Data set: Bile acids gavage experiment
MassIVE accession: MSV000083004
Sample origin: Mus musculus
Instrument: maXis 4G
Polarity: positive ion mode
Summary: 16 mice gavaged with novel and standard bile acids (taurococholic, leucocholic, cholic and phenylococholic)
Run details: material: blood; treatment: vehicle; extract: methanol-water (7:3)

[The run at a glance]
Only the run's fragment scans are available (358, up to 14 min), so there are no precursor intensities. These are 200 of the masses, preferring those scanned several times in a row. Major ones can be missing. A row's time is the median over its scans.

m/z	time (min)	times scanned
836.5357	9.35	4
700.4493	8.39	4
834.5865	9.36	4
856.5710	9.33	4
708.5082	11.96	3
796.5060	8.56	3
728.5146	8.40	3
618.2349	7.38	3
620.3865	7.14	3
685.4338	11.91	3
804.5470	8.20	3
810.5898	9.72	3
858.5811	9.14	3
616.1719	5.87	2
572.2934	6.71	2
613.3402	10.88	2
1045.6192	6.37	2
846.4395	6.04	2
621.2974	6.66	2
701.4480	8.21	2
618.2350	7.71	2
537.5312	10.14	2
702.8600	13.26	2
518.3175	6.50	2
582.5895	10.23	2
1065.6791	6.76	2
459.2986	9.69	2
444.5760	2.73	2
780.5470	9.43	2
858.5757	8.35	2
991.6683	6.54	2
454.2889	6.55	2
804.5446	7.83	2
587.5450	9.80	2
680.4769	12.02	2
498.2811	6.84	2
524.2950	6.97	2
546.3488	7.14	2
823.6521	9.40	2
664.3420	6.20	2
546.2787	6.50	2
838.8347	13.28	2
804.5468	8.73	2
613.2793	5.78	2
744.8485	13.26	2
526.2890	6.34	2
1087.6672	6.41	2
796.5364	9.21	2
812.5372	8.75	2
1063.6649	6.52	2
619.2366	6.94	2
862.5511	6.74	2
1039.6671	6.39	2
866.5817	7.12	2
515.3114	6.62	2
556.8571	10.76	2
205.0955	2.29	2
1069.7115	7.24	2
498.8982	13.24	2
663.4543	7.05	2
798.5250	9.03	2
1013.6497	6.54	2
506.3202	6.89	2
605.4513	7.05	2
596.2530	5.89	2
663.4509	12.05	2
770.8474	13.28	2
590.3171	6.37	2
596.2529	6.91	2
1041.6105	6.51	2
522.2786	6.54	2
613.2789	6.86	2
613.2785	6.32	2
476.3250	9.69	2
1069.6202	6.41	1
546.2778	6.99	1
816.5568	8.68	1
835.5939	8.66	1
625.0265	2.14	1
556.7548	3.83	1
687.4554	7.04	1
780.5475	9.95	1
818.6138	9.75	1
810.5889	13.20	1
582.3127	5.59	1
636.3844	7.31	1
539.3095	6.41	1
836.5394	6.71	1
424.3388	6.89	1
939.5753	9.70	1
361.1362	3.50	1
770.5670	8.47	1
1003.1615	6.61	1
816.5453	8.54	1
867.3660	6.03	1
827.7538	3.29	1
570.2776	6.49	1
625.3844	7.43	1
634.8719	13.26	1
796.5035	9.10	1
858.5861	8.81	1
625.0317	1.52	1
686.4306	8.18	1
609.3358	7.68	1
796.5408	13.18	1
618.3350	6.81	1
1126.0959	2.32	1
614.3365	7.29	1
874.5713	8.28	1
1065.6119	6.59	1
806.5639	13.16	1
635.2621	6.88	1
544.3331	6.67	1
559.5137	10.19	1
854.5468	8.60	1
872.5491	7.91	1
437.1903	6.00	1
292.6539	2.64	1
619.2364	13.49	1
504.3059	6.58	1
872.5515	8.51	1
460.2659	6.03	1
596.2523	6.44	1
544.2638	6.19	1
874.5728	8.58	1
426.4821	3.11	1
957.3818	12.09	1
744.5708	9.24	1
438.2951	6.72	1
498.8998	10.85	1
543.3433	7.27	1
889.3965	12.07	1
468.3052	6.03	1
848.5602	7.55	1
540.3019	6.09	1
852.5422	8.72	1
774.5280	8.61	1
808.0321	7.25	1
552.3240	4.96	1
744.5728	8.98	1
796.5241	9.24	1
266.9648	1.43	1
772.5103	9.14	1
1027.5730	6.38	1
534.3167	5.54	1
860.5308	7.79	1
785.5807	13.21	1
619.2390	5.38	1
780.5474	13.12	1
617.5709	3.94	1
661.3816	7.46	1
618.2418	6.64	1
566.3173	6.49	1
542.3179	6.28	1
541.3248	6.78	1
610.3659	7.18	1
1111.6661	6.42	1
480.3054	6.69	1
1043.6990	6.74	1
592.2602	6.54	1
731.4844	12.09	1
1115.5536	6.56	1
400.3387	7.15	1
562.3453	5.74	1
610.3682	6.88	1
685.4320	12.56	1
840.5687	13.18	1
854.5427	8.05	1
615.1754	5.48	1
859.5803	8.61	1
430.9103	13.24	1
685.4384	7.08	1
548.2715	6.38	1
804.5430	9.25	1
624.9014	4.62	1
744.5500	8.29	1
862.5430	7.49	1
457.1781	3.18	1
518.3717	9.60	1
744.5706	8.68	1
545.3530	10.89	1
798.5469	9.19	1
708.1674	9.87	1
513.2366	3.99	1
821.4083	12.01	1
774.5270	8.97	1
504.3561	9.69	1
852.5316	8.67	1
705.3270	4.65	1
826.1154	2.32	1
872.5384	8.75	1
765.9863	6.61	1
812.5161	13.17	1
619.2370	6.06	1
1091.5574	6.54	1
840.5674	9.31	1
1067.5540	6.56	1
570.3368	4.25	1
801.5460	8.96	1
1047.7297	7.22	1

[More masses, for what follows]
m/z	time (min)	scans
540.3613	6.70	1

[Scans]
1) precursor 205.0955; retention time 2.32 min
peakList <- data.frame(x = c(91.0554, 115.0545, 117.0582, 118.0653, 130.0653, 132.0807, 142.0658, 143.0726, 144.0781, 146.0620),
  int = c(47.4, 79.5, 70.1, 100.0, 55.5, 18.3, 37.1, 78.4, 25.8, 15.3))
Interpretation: Tryptophan, C11H12N2O2, [M+H]+, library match (level 2). SMILES NC(Cc1c[nH]c2ccccc12)C(=O)O.
Peak formulas, by exact mass:
- 91.0554 C7H7+
- 115.0545 C9H7+
- 117.0582 C8H7N+•
- 118.0653 C8H8N+ (*c1c[nH]c2ccccc12)
- 130.0653 C9H8N+ indolylmethyl (quinolinium)
- 132.0807 C9H10N+ (*Cc1c[nH]c2ccccc12)
- 142.0658 C10H8N+
- 143.0726 C10H9N+•

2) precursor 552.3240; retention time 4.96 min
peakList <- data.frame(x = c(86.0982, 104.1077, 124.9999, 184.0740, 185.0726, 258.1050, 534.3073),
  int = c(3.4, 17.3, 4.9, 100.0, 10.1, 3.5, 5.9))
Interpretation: Tentatively the lipid LPC 18:2;O2 (C26H50NO9P, [M+H]+).
Peak formulas, by exact mass:
- 104.1077 C5H14NO+
- 124.9999 C2H6O4P+

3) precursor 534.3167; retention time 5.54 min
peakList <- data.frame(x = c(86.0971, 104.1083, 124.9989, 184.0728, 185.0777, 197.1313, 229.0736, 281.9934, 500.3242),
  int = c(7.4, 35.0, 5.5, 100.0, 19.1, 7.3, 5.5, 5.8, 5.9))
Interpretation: Probably PC 18:2, C26H48NO8P, as [M+H]+.
Peak formulas, by exact mass:
- 86.0971 C5H12N+
- 104.1083 C5H14NO+
- 124.9989 C2H6O4P+

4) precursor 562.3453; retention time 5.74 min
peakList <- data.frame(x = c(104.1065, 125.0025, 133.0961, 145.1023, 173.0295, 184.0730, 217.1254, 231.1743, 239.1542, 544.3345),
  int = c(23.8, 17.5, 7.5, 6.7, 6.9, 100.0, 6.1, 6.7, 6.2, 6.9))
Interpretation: Tentatively the lipid PC 20:2 (C28H52NO8P, [M+H]+).
Peak formulas, by exact mass:
- 104.1065 C5H14NO+
- 145.1023 C11H13+
- 231.1743 C16H23O+

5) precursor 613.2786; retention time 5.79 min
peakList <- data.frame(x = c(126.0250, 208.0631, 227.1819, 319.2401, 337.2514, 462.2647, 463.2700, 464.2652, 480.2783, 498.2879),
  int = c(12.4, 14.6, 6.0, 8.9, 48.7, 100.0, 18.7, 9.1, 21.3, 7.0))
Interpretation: Tentatively 3-Sulfocholyltaurine, CC(CCC(=O)NCCS(=O)(=O)O)C1CCC2C3C(O)CC4CC(OS(=O)(=O)O)CCC4(C)C3CC(O)C12C or a related isomer (C26H45NO10S2, [M+NH4]+).
Peak formulas, by exact mass:
- 126.0250 C5H6N2S+•
- 208.0631 C7H14NO4S+
- 227.1819 C14H27S+
Chance of each structure for C26H45NO10S2 [M+NH4]+:
- 3-Sulfocholyltaurine, CC(CCC(=O)NCCS(=O)(=O)O)C1CCC2C3C(O)CC4CC(OS(=O)(=O)O)CCC4(C)C3CC(O)C12C 16%
- CC(CCC(=O)NCCS(=O)(=O)O)C1CCC2C3C(OS(=O)(=O)O)CC4CC(O)CCC4(C)C3CC(O)C12C 14%
- CC(CCC(=O)NCCS(=O)(=O)O)C1CCC2C3C(O)CC4CC(O)CCC4(C)C3CC(OS(=O)(=O)O)C12C (in silico) 3%
- something else 67%

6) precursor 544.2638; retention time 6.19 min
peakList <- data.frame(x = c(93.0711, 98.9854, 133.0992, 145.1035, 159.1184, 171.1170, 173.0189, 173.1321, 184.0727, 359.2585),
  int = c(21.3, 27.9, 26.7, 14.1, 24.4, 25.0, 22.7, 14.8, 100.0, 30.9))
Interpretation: Tentatively the lipid LPS 20:5 (C26H42NO9P, [M+H]+).
Peak formulas, by exact mass:
- 93.0711 C7H9+
- 98.9854 H4O4P+
- 171.1170 C13H15+
- 173.1321 C13H17+
- 359.2585 C23H35O3+

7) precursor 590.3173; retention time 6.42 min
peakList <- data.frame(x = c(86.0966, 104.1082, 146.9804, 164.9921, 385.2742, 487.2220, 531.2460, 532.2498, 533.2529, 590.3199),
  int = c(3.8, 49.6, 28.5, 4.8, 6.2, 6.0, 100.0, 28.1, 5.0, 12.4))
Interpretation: Tentatively the lipid LPC 22:6 (C30H50NO7P, [M+Na]+).
Peak formulas, by exact mass:
- 104.1082 C5H14NO+
- 164.9921 C2H7NaO5P+
- 487.2220 C25H37NaO6P+
- 531.2460 C27H41NaO7P+
- 590.3199 C30H50NNaO7P+ (precursor)

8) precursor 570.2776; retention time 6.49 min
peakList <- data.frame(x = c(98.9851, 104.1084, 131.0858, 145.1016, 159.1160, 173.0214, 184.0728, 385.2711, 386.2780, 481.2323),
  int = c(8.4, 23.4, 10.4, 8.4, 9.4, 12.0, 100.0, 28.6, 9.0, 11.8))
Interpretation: Probably LPS 22:6, C28H44NO9P, as [M+H]+.
Peak formulas, by exact mass:
- 98.9851 H4O4P+
- 104.1084 C5H14NO+
- 131.0858 C10H11+
- 145.1016 C11H13+
- 159.1160 C12H15+
- 173.0214 C3H10O6P+

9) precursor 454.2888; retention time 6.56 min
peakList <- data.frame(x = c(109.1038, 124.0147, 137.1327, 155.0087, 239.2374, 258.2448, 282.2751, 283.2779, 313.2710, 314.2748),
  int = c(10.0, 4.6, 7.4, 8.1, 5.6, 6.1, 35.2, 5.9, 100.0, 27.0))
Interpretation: [M+H]+ of LPE 16:0, C21H44NO7P (rule-based lipid annotation).
Peak formulas, by exact mass:
- 137.1327 C10H17+
- 239.2374 C16H31O+
- 258.2448 C15H32NO2+

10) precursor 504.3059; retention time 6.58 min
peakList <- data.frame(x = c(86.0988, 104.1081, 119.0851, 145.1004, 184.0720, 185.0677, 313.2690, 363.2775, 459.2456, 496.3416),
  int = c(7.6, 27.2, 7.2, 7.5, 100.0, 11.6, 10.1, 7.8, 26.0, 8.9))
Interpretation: Tentatively the lipid LPC 17:3 (C25H46NO7P, [M+H]+).
Peak formulas, by exact mass:
- 104.1081 C5H14NO+
- 119.0851 C9H11+
- 145.1004 C11H13+
- 185.0677 C8H11NO4+•

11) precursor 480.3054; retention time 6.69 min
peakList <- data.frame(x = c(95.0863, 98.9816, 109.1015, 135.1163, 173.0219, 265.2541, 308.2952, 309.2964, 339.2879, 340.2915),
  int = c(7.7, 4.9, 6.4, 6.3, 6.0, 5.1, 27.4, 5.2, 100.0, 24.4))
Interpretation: LPE 18:1, C23H46NO7P, [M+H]+; lysophosphatidylethanolamine by its class-specific fragments.
Peak formulas, by exact mass:
- 95.0863 C7H11+
- 109.1015 C8H13+
- 135.1163 C10H15+
- 173.0219 C3H10O6P+
- 265.2541 C18H33O+
- 308.2952 C20H38NO+
- 339.2879 C21H39O3+

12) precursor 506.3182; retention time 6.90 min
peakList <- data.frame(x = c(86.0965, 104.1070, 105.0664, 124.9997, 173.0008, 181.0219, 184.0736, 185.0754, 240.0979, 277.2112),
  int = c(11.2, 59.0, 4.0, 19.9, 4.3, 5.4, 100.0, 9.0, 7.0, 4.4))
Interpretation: Level 3: LPC 17:2 | C25H48NO7P | [M+H]+.
Peak formulas, by exact mass:
- 86.0965 C5H12N+
- 104.1070 C5H14NO+
- 124.9997 C2H6O4P+
- 173.0008 C6H6O4P+

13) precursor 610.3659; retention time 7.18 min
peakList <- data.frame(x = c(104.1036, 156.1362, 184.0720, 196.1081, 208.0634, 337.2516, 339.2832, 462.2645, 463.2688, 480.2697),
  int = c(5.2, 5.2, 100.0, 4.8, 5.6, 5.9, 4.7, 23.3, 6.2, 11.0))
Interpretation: Tentatively the lipid PC 21:1;O2 (C29H56NO10P, [M+H]+).
Peak formulas, by exact mass:
- 337.2516 C17H38O4P+
- 462.2645 C22H41NO7P+
- 480.2697 C22H43NO8P+

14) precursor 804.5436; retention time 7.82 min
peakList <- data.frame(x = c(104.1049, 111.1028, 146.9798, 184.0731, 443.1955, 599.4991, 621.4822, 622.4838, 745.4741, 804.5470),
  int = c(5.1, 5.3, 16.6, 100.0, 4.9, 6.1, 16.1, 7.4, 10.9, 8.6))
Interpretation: Lipid PC 38:7 (C46H78NO8P, [M+H]+); chains and positions are not fixed.

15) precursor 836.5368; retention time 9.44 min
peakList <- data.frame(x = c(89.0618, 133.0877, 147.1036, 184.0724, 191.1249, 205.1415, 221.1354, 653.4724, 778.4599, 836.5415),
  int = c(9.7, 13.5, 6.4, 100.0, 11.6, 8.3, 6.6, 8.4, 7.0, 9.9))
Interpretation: Probably PC 38:7;O2, C46H78NO10P, as [M+H]+.

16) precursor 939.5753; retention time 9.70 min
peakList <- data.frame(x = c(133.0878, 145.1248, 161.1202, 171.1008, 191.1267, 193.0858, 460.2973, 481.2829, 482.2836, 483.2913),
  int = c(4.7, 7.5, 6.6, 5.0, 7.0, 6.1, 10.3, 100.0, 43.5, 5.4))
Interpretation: Tentatively bis(2,4-ditert-butylphenyl) hydrogen phosphite, CC(C)(C)c1ccc(OP(O)Oc2ccc(C(C)(C)C)cc2C(C)(C)C)c(C(C)(C)C)c1 (C28H43O3P, [2M+Na]+). This ion alone may not settle the call.
Peak formulas, by exact mass:
- 171.1008 C9H15O3+
- 193.0858 C11H13O3+

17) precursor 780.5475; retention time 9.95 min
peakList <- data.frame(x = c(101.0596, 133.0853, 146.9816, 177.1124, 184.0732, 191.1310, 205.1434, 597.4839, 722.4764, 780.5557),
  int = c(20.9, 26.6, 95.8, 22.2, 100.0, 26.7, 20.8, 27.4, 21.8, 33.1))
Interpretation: Probably PC 36:5, C44H78NO8P, as [M+H]+.
Peak formulas, by exact mass:
- 101.0596 C5H9O2+
- 191.1310 C12H17NO+•
- 205.1434 C10H21O4+
- 722.4764 C40H69NO8P+
- 780.5557 C44H79NO8P+ (precursor)

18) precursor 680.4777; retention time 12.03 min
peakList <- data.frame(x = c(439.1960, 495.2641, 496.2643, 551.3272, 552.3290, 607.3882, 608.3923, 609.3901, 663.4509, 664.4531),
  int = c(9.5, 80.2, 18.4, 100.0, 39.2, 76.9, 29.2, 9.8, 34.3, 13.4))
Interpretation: [M+NH4]+ of C42H63O4P, probably Tris(2,4-di-tert-butylphenyl)phosphate, CC(C)(C)c1ccc(OP(=O)(Oc2ccc(C(C)(C)C)cc2C(C)(C)C)Oc2ccc(C(C)(C)C)cc2C(C)(C)C)c(C(C)(C)C)c1.
Peak formulas, by exact mass:
- 495.2641 C30H40O4P+
- 496.2643 C29H39NO4P+
- 551.3272 C34H48O4P+
- 607.3882 C38H56O4P+
- 663.4509 C42H64O4P+
Chance of each structure for C42H63O4P [M+NH4]+:
- Tris(2,4-di-tert-butylphenyl)phosphate, CC(C)(C)c1ccc(OP(=O)(Oc2ccc(C(C)(C)C)cc2C(C)(C)C)Oc2ccc(C(C)(C)C)cc2C(C)(C)C)c(C(C)(C)C)c1 79%
- something else 21%

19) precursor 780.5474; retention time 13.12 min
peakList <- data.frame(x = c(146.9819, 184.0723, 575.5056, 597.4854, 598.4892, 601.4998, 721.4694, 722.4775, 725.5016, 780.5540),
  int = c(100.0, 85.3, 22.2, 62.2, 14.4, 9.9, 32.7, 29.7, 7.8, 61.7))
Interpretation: Tentatively the lipid PC 34:2 (C42H80NO8P, [M+Na]+).
Peak formulas, by exact mass:
- 146.9819 C2H5NaO4P+
- 722.4775 C38H70NNaO8P+
- 780.5540 C42H80NNaO8P+ (precursor)

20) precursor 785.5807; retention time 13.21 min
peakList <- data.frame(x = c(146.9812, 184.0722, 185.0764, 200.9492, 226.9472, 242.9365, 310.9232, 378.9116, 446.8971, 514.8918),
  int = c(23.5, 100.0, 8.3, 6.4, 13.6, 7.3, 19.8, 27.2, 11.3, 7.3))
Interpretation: Tentatively the lipid PE 38:4 (C43H78NO8P, [M+NH4]+). This ion alone may not settle the call.

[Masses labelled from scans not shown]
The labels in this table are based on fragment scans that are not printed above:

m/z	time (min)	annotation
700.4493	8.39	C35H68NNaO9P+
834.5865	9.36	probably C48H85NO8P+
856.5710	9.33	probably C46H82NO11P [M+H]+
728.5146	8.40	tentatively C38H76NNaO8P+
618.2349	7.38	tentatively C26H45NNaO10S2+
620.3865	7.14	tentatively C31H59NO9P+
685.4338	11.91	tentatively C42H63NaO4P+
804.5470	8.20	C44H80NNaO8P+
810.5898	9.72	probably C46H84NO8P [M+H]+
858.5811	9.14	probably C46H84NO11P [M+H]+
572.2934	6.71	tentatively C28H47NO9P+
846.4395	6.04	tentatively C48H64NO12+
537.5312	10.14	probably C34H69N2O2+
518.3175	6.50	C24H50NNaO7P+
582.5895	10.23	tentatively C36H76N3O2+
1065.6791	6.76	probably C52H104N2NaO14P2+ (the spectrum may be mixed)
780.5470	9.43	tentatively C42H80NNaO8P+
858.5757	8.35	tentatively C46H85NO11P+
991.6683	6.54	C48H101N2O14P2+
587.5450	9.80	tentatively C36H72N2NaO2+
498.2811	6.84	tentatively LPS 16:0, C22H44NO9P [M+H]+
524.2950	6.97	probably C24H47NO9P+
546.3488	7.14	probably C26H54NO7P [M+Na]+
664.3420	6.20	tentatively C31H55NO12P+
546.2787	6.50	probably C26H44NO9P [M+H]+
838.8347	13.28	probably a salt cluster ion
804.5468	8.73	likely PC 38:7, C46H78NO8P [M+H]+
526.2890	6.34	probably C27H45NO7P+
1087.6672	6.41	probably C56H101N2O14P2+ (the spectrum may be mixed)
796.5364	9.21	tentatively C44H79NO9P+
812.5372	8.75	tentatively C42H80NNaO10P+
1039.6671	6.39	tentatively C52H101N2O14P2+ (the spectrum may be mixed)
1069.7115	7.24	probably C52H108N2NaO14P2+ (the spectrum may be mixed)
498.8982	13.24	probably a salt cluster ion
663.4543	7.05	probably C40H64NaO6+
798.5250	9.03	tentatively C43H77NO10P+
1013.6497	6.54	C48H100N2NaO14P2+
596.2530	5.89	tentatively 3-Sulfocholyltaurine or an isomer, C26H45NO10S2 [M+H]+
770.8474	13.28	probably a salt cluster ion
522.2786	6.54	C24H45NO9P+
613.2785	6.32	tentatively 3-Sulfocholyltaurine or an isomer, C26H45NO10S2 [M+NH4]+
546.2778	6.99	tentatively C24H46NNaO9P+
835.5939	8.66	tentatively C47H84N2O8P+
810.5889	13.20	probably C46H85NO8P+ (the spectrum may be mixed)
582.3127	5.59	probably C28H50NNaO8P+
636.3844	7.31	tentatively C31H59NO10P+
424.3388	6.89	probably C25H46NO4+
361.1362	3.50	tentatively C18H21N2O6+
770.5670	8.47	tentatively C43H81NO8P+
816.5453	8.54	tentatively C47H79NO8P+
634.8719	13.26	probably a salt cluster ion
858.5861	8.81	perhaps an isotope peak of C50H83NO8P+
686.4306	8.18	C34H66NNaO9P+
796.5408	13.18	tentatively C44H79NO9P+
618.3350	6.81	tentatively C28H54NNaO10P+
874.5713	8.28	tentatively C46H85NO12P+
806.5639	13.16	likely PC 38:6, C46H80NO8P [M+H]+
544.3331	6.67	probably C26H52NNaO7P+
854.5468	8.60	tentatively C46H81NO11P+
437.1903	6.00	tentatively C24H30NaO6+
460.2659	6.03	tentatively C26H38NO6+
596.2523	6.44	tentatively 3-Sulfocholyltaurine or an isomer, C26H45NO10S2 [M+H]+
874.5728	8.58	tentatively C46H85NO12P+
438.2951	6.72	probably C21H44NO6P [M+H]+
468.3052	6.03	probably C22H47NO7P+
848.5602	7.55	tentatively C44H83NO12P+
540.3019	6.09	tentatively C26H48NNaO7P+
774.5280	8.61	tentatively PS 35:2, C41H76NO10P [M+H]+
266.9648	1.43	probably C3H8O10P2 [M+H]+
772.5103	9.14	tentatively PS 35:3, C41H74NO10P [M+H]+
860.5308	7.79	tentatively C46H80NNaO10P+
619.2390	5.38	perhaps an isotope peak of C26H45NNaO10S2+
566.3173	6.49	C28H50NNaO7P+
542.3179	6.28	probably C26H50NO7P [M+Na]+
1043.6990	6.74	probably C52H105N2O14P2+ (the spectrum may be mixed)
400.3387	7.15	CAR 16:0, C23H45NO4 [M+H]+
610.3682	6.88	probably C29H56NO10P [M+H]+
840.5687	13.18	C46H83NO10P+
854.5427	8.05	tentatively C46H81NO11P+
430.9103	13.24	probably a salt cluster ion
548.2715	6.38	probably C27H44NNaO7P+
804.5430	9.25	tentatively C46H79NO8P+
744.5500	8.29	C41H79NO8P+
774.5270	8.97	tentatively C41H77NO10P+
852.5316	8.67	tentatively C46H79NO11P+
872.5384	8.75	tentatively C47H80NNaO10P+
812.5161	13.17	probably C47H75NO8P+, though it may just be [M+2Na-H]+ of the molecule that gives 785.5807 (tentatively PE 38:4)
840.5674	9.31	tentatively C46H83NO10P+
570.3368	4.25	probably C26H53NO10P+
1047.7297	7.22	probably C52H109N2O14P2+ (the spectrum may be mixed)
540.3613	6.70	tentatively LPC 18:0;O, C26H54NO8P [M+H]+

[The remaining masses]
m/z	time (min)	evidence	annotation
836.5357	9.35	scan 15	likely PC 38:7;O2, C46H78NO10P [M+H]+
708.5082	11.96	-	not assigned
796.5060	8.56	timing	probably [M+Na]+ of the molecule that gives 774.5280 (tentatively PS 35:2)
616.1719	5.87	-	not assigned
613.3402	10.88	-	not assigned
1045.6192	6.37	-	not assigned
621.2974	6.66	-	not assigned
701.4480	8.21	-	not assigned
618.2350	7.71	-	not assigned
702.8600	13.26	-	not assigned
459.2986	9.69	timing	probably [M+H]+ of the molecule that gives 939.5753 (C28H43O3P), usually a lab contaminant
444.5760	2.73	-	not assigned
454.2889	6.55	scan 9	LPE 16:0, C21H44NO7P [M+H]+
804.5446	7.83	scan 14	PC 38:7, C46H78NO8P [M+H]+
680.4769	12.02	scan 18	likely Tris(2,4-di-tert-butylphenyl)phosphate, C42H63O4P [M+NH4]+, usually a lab contaminant
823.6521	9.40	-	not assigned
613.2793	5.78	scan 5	tentatively 3-Sulfocholyltaurine or an isomer, C26H45NO10S2 [M+NH4]+
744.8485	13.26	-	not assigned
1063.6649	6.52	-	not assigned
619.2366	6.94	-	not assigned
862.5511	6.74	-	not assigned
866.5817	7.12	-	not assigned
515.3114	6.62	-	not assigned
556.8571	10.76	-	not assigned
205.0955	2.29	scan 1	putatively Tryptophan, C11H12N2O2 [M+H]+
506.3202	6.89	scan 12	LPC 17:2, C25H48NO7P [M+H]+
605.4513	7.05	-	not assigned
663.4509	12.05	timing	probably [M+H]+ of the molecule that gives 680.4769 (likely Tris(2,4-di-tert-butylphenyl)phosphate), usually a lab contaminant
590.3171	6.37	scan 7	tentatively LPC 22:6, C30H50NO7P [M+Na]+
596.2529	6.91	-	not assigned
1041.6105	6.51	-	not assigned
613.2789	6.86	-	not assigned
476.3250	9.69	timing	probably [M+NH4]+ of the molecule that gives 939.5753 (C28H43O3P), usually a lab contaminant
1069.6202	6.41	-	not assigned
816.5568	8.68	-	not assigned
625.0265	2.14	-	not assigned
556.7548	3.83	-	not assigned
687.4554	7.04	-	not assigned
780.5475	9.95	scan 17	likely PC 36:5, C44H78NO8P [M+H]+
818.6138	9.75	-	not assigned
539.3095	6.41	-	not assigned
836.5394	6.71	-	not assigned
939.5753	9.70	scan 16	tentatively bis(2,4-ditert-butylphenyl) hydrogen phosphite, C28H43O3P [2M+Na]+, usually a lab contaminant
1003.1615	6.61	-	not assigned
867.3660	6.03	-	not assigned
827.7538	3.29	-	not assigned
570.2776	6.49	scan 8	likely LPS 22:6, C28H44NO9P [M+H]+
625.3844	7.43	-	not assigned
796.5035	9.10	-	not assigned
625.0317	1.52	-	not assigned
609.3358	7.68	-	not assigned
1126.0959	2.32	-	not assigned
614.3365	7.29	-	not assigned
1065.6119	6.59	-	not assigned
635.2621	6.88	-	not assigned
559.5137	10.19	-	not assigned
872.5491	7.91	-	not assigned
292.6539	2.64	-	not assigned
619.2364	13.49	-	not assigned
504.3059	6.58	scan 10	tentatively LPC 17:3, C25H46NO7P [M+H]+
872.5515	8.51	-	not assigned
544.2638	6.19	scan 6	tentatively LPS 20:5, C26H42NO9P [M+H]+
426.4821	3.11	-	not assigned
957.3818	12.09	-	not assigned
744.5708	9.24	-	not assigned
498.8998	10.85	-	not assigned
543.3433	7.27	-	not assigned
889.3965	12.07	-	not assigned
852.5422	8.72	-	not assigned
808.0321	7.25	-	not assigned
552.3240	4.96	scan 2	tentatively LPC 18:2;O2, C26H50NO9P [M+H]+
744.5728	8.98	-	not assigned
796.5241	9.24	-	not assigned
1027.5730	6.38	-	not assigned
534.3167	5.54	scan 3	likely PC 18:2, C26H48NO8P [M+H]+
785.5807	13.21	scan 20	tentatively PE 38:4, C43H78NO8P [M+NH4]+
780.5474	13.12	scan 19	tentatively PC 34:2, C42H80NO8P [M+Na]+
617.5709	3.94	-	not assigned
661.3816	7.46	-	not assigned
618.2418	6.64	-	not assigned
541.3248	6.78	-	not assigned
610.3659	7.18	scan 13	tentatively PC 21:1;O2, C29H56NO10P [M+H]+
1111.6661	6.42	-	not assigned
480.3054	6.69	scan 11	LPE 18:1, C23H46NO7P [M+H]+
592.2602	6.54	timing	probably [M+Na]+ of the molecule that gives 570.2776 (likely LPS 22:6)
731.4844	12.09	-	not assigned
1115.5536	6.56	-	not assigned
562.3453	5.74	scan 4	tentatively PC 20:2, C28H52NO8P [M+H]+
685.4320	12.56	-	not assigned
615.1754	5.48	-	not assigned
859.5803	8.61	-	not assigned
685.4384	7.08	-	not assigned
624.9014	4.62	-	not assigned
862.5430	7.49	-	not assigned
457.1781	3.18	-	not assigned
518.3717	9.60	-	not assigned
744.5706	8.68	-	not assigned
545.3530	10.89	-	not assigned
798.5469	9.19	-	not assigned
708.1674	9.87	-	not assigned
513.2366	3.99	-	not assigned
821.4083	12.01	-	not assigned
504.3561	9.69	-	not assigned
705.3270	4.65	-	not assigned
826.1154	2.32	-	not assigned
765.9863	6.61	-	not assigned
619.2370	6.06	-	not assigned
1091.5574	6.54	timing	probably [2M+H]+ of the molecule that gives 546.2787 (C26H44NO9P)
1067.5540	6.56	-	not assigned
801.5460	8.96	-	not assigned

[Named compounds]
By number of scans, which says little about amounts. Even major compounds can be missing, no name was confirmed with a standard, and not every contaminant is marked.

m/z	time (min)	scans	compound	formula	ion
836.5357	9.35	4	likely PC 38:7;O2	C46H78NO10P	[M+H]+
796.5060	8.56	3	tentatively PS 35:2	C41H76NO10P	probably [M+Na]+
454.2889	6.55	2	LPE 16:0	C21H44NO7P	[M+H]+
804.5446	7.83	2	PC 38:7	C46H78NO8P	[M+H]+
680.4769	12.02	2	likely Tris(2,4-di-tert-butylphenyl)phosphate, usually a lab contaminant	C42H63O4P	[M+NH4]+
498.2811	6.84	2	tentatively LPS 16:0	C22H44NO9P	[M+H]+
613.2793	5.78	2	tentatively 3-Sulfocholyltaurine or an isomer	C26H45NO10S2	[M+NH4]+
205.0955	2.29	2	putatively Tryptophan	C11H12N2O2	[M+H]+
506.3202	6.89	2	LPC 17:2	C25H48NO7P	[M+H]+
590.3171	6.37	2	tentatively LPC 22:6	C30H50NO7P	[M+Na]+
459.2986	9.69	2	tentatively bis(2,4-ditert-butylphenyl) hydrogen phosphite, usually a lab contaminant	C28H43O3P	probably [M+H]+
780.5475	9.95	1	likely PC 36:5	C44H78NO8P	[M+H]+
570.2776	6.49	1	likely LPS 22:6	C28H44NO9P	[M+H]+
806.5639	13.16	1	likely PC 38:6	C46H80NO8P	[M+H]+
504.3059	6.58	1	tentatively LPC 17:3	C25H46NO7P	[M+H]+
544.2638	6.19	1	tentatively LPS 20:5	C26H42NO9P	[M+H]+
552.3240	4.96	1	tentatively LPC 18:2;O2	C26H50NO9P	[M+H]+
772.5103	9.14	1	tentatively PS 35:3	C41H74NO10P	[M+H]+
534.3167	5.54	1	likely PC 18:2	C26H48NO8P	[M+H]+
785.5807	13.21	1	tentatively PE 38:4	C43H78NO8P	[M+NH4]+
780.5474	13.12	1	tentatively PC 34:2	C42H80NO8P	[M+Na]+
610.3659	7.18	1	tentatively PC 21:1;O2	C29H56NO10P	[M+H]+
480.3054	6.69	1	LPE 18:1	C23H46NO7P	[M+H]+
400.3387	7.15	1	CAR 16:0	C23H45NO4	[M+H]+
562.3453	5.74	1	tentatively PC 20:2	C28H52NO8P	[M+H]+
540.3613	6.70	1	tentatively LPC 18:0;O	C26H54NO8P	[M+H]+